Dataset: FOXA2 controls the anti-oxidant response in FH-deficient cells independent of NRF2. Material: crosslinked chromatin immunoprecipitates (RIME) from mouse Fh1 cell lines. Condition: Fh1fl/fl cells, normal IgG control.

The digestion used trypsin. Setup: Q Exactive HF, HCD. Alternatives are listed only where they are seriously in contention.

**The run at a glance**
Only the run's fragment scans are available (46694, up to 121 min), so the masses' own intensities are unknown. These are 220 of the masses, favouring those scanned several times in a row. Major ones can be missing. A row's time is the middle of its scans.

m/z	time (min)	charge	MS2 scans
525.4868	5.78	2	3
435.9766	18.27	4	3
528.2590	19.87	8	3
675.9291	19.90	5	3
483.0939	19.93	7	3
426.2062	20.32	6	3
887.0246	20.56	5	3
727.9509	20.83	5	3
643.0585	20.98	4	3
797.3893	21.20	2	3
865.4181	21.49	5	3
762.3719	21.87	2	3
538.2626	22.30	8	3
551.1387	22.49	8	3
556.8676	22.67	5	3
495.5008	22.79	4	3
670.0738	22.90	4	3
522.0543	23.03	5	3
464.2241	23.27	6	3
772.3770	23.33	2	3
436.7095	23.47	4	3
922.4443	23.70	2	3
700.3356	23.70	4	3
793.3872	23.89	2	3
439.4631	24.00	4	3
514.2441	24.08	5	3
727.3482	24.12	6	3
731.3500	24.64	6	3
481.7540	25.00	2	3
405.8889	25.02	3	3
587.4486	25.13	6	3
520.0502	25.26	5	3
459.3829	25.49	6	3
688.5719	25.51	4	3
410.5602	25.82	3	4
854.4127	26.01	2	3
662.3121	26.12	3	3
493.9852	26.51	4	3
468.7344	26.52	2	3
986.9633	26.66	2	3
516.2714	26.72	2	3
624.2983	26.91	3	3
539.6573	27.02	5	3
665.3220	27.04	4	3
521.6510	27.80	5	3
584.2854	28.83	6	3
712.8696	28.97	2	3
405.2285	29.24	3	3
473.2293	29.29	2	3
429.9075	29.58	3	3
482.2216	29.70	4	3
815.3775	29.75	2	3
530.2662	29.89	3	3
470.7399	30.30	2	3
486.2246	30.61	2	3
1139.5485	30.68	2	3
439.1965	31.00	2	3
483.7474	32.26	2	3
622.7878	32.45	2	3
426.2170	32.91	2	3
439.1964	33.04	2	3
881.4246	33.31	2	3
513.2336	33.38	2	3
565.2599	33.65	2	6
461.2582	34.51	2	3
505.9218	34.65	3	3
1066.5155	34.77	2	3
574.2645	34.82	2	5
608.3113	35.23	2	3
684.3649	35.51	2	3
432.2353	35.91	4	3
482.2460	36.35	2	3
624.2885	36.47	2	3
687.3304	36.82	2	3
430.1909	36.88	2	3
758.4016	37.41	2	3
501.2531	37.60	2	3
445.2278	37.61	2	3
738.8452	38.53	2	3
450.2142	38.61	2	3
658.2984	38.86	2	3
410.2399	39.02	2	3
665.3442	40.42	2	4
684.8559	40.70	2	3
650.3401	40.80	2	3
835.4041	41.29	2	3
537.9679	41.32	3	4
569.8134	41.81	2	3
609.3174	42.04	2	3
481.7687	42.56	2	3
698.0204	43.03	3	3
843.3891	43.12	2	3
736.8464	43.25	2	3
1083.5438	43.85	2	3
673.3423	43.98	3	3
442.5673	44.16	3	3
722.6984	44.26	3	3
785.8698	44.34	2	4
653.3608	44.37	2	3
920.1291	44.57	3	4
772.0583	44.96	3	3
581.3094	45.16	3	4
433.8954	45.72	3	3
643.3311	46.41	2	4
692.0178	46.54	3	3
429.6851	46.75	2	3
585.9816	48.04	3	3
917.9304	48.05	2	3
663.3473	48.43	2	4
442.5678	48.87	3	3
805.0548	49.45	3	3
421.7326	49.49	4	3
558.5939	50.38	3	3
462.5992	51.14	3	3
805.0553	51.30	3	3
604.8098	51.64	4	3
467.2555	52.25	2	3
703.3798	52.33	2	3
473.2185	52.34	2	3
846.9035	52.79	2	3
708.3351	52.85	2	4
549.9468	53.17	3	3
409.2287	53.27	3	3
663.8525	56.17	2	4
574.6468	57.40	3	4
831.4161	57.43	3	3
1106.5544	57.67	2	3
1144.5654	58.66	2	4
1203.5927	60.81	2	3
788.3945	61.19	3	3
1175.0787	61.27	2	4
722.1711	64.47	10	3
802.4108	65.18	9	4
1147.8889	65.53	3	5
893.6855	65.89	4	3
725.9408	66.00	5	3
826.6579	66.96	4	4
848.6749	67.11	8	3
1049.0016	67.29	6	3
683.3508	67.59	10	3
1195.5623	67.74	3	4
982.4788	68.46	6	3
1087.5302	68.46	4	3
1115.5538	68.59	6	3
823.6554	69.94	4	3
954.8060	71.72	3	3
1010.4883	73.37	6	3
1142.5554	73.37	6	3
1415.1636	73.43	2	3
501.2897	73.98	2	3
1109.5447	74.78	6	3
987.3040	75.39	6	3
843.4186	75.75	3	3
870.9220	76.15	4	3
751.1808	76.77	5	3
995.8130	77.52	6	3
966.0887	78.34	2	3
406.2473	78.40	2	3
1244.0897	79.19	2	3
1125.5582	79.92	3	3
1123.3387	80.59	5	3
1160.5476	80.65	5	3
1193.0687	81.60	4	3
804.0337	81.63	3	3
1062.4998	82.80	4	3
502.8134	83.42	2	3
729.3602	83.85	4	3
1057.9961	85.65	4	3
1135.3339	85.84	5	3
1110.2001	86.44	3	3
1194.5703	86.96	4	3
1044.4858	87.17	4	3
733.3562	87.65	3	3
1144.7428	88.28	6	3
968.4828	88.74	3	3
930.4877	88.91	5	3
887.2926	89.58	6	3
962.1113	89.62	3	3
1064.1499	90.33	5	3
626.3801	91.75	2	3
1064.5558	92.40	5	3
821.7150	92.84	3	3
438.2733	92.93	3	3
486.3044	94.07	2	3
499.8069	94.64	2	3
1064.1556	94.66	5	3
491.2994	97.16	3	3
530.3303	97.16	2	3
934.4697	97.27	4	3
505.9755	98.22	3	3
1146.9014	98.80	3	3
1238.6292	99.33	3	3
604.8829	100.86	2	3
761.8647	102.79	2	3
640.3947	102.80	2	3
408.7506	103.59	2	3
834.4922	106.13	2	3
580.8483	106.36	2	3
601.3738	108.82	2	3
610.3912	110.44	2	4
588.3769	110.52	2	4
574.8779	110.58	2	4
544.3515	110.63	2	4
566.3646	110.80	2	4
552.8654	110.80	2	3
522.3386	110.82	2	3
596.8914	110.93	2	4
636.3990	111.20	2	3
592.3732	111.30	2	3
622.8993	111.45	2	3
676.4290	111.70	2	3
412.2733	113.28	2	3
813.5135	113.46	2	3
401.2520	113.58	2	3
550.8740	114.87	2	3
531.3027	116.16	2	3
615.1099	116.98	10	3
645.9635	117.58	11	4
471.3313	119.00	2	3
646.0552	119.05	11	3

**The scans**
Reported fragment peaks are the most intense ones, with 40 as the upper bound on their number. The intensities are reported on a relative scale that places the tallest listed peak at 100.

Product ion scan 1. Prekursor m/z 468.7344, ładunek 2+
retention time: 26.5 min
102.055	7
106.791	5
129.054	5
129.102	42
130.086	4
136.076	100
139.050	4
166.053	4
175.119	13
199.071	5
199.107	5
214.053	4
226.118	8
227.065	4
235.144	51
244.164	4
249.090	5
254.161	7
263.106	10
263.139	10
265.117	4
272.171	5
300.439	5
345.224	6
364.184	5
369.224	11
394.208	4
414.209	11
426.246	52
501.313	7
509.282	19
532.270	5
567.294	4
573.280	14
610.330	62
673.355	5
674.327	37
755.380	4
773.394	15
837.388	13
Peak labels: 136.08: imm(Y); 175.12: y1; 235.14: a2; 249.09: internal-TM[Oxidation]; 254.16: y2-H2O; 263.14: b2; 265.12: internal-YT; 272.17: y2; 364.18: b3; 369.22: y3; 426.25: y4; 509.28: y5-CH4SO; 573.28: y5; 610.33: y6-CH4SO; 674.33: y6; 773.39: y7-CH4SO; 837.39: y7
Peptide: VYTM[Oxidation]GPPR, confident

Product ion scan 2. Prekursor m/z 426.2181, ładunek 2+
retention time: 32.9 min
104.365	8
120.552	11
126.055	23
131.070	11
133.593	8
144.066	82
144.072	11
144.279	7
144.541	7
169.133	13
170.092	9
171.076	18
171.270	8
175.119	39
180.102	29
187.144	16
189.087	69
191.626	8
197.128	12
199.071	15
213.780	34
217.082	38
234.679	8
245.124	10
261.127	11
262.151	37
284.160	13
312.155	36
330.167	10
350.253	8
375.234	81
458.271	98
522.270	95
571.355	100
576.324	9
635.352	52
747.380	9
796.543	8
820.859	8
Peak labels: 175.12: y1; 189.09: a2; 199.07: b2-H2O; 217.08: b2; 245.12: y2-NH3; 261.13: internal-LM[Oxidation]; 262.15: y2; 312.16: b3-H2O; 330.17: b3; 375.23: y3; 458.27: y4-CH4SO; 522.27: y4; 571.36: y5-CH4SO; 635.35: y5
Peptide: DTLM[Oxidation]ISR, confident

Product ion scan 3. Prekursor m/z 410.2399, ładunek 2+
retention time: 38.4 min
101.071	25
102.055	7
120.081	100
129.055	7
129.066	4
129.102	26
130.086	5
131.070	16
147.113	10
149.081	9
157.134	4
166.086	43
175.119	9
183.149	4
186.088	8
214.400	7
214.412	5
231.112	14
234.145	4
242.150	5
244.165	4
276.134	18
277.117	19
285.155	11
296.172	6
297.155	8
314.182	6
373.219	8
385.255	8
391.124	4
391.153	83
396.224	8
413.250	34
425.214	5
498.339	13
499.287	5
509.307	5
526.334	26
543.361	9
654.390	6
Peak labels: 101.07: imm(Q); 120.08: imm(F); 166.09: y1; 186.09: internal-GQ; 242.15: internal-IQ; 276.13: y2-H2O; 277.12: y2-NH3; 285.16: internal-GQV; 296.17: b3-H2O; 297.16: b3-NH3; 314.18: b3; 385.26: a4; 396.22: b4-NH3; 413.25: b4; 498.34: a5; 509.31: b5-NH3; 526.33: b5; 654.39: b6
Peptide: KGQVIQF, confident

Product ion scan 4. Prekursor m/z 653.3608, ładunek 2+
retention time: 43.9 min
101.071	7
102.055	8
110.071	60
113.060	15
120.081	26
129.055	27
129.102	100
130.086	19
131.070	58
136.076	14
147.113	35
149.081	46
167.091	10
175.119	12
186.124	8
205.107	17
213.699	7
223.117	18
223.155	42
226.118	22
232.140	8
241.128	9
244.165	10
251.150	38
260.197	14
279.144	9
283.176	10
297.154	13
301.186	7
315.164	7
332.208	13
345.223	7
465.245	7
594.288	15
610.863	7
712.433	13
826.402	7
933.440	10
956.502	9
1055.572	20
Peak labels: 101.07: imm(Q); 102.06: imm(E); 110.07: imm(H); 129.10: y1-H2O; 130.09: y1-NH3; 147.11: y1; 223.16: a2; 251.15: b2; 260.20: y2; 332.21: b3-H2O; 465.25: b4; 594.29: b5; 712.43: y6; 933.44: b8; 956.50: y8; 1055.57: y9
Peptide: HLVDEPQNLIK, confident

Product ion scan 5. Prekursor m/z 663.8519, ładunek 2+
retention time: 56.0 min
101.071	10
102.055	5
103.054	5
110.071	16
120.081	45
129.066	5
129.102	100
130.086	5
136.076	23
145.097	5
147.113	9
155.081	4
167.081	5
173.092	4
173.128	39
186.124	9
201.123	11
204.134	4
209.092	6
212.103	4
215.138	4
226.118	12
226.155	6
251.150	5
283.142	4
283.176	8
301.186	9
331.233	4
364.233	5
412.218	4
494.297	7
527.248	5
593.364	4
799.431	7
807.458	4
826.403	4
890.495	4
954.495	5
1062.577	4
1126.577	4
Peak labels: 129.10: y1-H2O; 130.09: y1-NH3; 136.08: imm(Y); 147.11: y1; 173.13: a2; 201.12: b2; 331.23: y3; 494.30: y4; 593.36: y5; 807.46: y7; 890.50: y8-CH4SO; 954.50: y8; 1062.58: y10-CH4SO; 1126.58: y10
Peptide: TVTAM[Oxidation]DVVYALK, confident

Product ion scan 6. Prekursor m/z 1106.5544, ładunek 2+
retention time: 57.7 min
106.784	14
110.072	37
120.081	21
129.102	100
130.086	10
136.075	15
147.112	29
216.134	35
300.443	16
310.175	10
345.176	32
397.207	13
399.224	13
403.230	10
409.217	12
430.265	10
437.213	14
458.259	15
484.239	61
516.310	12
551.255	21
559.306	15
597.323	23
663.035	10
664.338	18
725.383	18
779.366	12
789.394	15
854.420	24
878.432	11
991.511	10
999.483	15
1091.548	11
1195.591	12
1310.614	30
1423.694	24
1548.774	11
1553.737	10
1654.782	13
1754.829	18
Peak labels: 129.10: y1-H2O; 130.09: y1-NH3; 136.08: imm(Y); 147.11: y1; 216.13: b2; 310.18: y2; 345.18: b3; 397.21: y3; 430.27: a4; 458.26: b4; 484.24: y4; 559.31: b5; 597.32: y5; 725.38: y6; 789.39: b7; 854.42: y7; 999.48: b9-H2O; 1195.59: y10; 1310.61: y11; 1423.69: y12; 1754.83: y15
Peptide: SKELTTEIDNNIEQISSYK, confident

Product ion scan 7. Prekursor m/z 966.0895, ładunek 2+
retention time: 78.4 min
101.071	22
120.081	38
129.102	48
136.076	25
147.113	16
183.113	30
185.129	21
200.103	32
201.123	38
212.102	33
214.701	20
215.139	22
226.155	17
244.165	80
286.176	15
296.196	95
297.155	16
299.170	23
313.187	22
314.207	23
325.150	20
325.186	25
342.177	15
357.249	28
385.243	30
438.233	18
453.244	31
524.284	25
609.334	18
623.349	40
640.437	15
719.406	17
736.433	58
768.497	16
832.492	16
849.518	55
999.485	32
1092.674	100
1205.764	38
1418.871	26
Peak labels: 101.07: imm(Q); 129.10: y1-H2O; 147.11: y1; 183.11: b2-H2O; 185.13: internal-IA; 200.10: internal-AQ; 201.12: b2; 212.10: internal-PN; 215.14: internal-TI; 226.16: y2-H2O; 244.17: y2; 286.18: internal-TIA; 296.20: b3-H2O; 299.17: internal-QAV; 313.19: internal-IAQ; 314.21: b3; 325.19: internal-LPN; 342.18: internal-QGGV; 357.25: y3; 385.24: b4; 453.24: internal-PNIQ; 524.28: internal-PNIQA; 609.33: b7-H2O; 623.35: internal-PNIQAV; 640.44: y6; 768.50: y7; 1092.67: y10; 1205.76: y11; 1418.87: y14
Peptide: VTIAQGGVLPNIQAVLLPK, confident

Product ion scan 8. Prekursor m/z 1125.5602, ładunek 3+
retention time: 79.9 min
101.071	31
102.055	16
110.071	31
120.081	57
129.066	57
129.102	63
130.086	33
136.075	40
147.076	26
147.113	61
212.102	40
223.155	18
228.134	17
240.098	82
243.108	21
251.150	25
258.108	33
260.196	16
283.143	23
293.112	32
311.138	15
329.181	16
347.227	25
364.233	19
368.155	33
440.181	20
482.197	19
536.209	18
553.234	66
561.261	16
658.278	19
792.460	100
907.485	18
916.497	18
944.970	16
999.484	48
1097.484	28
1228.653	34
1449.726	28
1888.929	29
Peak labels: 101.07: imm(Q); 102.06: a1; 110.07: imm(H); 120.08: imm(F); 129.10: y1-H2O; 130.09: y1-NH3; 136.08: imm(Y); 147.11: y1; 212.10: internal-PN; 223.16: internal-LH-CO; 228.13: internal-NL; 240.10: b2-H2O; 243.11: internal-QN; 251.15: internal-LH; 258.11: b2; 260.20: y2; 283.14: internal-FY-CO; 293.11: internal-YE; 311.14: internal-FY; 329.18: internal-IQS; 347.23: y3; 364.23: internal-ILH; 368.16: b3-H2O; 440.18: internal-FYE; 482.20: b4-H2O; 553.23: b5-H2O; 792.46: y7; 907.49: y8; 944.97: y16 2+; 1449.73: y12; 1888.93: y16
Peptide: EQQNAFYEILHLPNLN[Deamidated]EEQRN[Deamidated]GFIQSLK, tentative or EQQNAFYEILHLPN[Deamidated]LNEEQRN[Deamidated]GFIQSLK, doubtful

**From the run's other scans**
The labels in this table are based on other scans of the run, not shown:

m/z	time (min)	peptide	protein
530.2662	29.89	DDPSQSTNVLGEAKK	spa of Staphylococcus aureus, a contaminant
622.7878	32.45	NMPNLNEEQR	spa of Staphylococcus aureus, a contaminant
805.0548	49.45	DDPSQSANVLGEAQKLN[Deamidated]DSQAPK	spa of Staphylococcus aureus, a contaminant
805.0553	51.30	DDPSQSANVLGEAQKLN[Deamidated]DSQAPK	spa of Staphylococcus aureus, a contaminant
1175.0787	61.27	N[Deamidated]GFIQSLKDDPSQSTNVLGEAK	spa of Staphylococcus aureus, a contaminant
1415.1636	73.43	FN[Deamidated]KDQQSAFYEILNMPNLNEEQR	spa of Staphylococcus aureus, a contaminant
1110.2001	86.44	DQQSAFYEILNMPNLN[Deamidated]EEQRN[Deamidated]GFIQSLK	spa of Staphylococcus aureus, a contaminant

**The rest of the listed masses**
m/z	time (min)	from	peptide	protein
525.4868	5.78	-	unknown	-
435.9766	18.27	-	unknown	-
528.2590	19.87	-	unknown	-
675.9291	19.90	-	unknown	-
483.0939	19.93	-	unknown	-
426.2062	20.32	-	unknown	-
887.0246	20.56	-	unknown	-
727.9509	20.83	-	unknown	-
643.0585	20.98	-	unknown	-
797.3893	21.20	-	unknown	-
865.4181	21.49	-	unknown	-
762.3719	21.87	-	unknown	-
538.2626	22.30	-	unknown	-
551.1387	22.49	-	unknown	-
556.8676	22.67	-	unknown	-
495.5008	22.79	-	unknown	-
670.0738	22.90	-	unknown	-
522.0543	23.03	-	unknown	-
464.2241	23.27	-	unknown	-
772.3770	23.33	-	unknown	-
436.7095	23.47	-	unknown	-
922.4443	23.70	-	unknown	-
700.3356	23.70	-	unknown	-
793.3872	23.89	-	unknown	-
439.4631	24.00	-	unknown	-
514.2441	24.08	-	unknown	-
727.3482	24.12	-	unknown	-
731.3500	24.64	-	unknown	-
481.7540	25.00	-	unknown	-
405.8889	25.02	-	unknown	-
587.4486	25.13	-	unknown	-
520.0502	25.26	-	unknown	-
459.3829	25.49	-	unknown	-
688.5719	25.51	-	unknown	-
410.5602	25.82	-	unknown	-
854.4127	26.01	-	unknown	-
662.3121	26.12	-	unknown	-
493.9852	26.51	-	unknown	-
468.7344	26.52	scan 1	VYTM[Oxidation]GPPR	-
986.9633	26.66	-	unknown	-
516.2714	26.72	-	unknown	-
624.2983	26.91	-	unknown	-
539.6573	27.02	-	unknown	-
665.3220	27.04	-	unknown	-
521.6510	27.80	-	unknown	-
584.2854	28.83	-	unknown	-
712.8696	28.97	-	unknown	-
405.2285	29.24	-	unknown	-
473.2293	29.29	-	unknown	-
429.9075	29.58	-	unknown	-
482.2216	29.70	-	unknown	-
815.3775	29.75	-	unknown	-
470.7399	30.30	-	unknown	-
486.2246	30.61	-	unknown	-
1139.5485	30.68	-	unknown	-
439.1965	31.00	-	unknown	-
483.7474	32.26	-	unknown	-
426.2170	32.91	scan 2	DTLM[Oxidation]ISR	-
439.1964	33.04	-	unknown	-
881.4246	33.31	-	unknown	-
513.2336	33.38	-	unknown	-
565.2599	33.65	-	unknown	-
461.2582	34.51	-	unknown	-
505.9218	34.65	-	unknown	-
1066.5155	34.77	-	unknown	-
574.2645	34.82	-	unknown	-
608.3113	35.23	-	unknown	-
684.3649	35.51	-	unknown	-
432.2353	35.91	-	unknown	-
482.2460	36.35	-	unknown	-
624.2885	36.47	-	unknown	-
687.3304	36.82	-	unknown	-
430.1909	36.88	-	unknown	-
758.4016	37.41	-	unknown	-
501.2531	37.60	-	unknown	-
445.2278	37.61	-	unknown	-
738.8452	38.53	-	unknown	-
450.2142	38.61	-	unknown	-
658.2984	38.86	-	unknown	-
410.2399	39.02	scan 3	KGQVIQF	Rpl36a
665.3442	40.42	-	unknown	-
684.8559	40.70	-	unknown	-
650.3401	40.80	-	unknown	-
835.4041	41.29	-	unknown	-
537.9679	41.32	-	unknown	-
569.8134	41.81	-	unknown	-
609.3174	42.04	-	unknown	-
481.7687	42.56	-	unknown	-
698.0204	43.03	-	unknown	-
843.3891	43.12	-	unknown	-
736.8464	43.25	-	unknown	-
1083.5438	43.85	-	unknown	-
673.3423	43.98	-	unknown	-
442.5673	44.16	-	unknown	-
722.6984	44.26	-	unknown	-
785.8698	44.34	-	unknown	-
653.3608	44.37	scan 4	HLVDEPQNLIK	ALB of Bos taurus, a contaminant
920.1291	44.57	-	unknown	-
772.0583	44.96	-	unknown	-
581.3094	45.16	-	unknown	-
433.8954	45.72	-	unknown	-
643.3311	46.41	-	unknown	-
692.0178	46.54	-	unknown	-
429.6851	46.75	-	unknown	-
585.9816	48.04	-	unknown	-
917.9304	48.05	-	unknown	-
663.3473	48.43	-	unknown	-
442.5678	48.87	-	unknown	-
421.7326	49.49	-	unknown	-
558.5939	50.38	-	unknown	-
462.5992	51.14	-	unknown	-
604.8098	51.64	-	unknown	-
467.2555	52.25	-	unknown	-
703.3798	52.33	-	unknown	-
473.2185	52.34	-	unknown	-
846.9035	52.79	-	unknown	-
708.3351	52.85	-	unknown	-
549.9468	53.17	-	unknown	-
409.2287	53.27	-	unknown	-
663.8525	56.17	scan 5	TVTAM[Oxidation]DVVYALK	H4c1
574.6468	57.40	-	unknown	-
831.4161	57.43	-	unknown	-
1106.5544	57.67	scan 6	SKELTTEIDNNIEQISSYK	KRT10 of Homo sapiens (or a close relative), a contaminant
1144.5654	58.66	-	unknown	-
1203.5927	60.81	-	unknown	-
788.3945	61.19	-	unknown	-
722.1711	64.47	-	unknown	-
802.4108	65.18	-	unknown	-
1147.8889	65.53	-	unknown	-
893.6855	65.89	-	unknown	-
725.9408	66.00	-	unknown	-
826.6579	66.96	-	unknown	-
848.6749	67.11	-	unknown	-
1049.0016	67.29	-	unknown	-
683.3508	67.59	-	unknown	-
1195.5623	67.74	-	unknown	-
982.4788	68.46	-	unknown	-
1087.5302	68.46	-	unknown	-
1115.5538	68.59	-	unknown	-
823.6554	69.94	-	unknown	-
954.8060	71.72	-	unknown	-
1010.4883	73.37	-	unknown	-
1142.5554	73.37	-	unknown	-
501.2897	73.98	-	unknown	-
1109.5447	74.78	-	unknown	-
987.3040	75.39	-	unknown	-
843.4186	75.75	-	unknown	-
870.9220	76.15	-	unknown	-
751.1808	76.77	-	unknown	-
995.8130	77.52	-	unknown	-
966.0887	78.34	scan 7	VTIAQGGVLPNIQAVLLPK	H2ax (or a close relative)
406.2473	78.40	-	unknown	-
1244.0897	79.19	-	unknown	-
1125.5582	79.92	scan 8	EQQNAFYEILHLPNLN[Deamidated]EEQRN[Deamidated]GFIQSLK (site uncertain)	spa of Staphylococcus aureus, a contaminant
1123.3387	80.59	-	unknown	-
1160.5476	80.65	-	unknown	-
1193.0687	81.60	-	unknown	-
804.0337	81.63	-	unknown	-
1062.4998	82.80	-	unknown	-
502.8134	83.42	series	probably an ethoxylated polymer, one of a series 44.026 Da apart in neutral mass	-
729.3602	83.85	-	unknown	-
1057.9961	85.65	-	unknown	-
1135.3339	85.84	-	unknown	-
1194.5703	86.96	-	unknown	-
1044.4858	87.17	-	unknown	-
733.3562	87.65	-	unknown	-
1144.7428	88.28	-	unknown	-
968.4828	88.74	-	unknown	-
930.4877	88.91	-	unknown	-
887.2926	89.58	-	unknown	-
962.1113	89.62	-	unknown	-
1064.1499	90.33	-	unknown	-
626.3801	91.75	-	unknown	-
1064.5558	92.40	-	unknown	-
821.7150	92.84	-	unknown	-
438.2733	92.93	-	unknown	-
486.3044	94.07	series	probably an ethoxylated polymer, one of a series 44.026 Da apart in neutral mass	-
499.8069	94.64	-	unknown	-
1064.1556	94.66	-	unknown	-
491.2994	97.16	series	probably an ethoxylated polymer, one of a series 44.026 Da apart in neutral mass	-
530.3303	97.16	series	probably an ethoxylated polymer, one of a series 44.026 Da apart in neutral mass	-
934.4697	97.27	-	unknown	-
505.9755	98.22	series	probably an ethoxylated polymer, one of a series 44.026 Da apart in neutral mass	-
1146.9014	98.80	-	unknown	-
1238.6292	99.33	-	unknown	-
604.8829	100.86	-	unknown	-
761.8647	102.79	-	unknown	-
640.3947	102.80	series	probably an ethoxylated polymer, one of a series 44.026 Da apart in neutral mass	-
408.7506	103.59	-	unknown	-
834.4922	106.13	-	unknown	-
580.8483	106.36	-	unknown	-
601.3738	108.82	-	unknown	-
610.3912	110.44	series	probably an ethoxylated polymer, one of a series 44.026 Da apart in neutral mass	-
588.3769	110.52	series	probably an ethoxylated polymer, one of a series 44.026 Da apart in neutral mass	-
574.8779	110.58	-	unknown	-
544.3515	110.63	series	probably an ethoxylated polymer, one of a series 44.026 Da apart in neutral mass	-
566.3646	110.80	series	probably an ethoxylated polymer, one of a series 44.026 Da apart in neutral mass	-
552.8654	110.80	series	probably an ethoxylated polymer, one of a series 44.026 Da apart in neutral mass	-
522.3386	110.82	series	probably an ethoxylated polymer, one of a series 44.026 Da apart in neutral mass	-
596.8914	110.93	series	probably an ethoxylated polymer, one of a series 44.026 Da apart in neutral mass	-
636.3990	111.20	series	probably an ethoxylated polymer, one of a series 44.026 Da apart in neutral mass	-
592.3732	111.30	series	probably an ethoxylated polymer, one of a series 44.026 Da apart in neutral mass	-
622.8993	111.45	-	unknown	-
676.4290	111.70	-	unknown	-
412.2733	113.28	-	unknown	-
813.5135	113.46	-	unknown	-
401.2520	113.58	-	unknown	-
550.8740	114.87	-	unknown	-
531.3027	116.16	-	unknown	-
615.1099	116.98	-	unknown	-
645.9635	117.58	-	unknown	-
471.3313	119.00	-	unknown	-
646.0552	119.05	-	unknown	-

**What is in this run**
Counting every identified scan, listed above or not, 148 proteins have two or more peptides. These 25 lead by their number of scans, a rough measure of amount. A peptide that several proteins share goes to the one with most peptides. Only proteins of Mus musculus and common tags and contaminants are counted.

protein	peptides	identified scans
Immunoglobulin G-binding protein A (spa, P38507, Staphylococcus aureus), a common contaminant	149	1098
Albumin (ALB, P02769, Bos taurus), a common contaminant	24	69
Keratin, type II cytoskeletal 1 (KRT1, P04264, Homo sapiens), a common contaminant	24	56
Keratin, type I cytoskeletal 10 (KRT10, P13645, Homo sapiens), a common contaminant	27	49
Keratin, type I cytoskeletal 9 (KRT9, P35527, Homo sapiens), a common contaminant	17	40
Keratin, type II cytoskeletal 2 epidermal (KRT2, P35908, Homo sapiens), a common contaminant	24	33
Histone H4 (H4c1, P62806)	10	31
Trypsin (P00761, Sus scrofa), a common contaminant	7	23
Histone H2AX (H2ax, P27661) (or a close relative)	8	18
Histone H2B type 1-C/E/G (H2bc4, Q6ZWY9) (or a close relative)	7	18
Keratin, type I cytoskeletal 19 (Krt19, P19001)	10	15
Myb-binding protein 1A (Mybbp1a, Q7TPV4)	13	14
Heterogeneous nuclear ribonucleoproteins A2/B1 (Hnrnpa2b1, O88569)	10	14
Histone H1.2 (H1-2, P15864)	7	14
Actin, cytoplasmic 2 (Actg1, P63260) (or a close relative)	8	13
Histone H1.5 (H1-5, P43276)	8	12
Nucleolin (Ncl, P09405)	10	11
Alpha-1-antiproteinase (SERPINA1, P34955, Bos taurus), a common contaminant	6	11
Keratin, type II cytoskeletal 7 (Krt7, Q9DCV7)	10	10
Keratin, type I cytoskeletal 14 (KRT14, P02533, Homo sapiens), a common contaminant	9	10
Heterogeneous nuclear ribonucleoprotein U (Hnrnpu, Q8VEK3)	7	10
Keratin, type I cytoskeletal 18 (Krt18, P05784)	7	10
Heterogeneous nuclear ribonucleoprotein A3 (Hnrnpa3, Q8BG05)	8	9
Heterogeneous nuclear ribonucleoprotein K (Hnrnpk, P61979)	7	9
Tubulin beta-5 chain (Tubb5, P99024)	7	9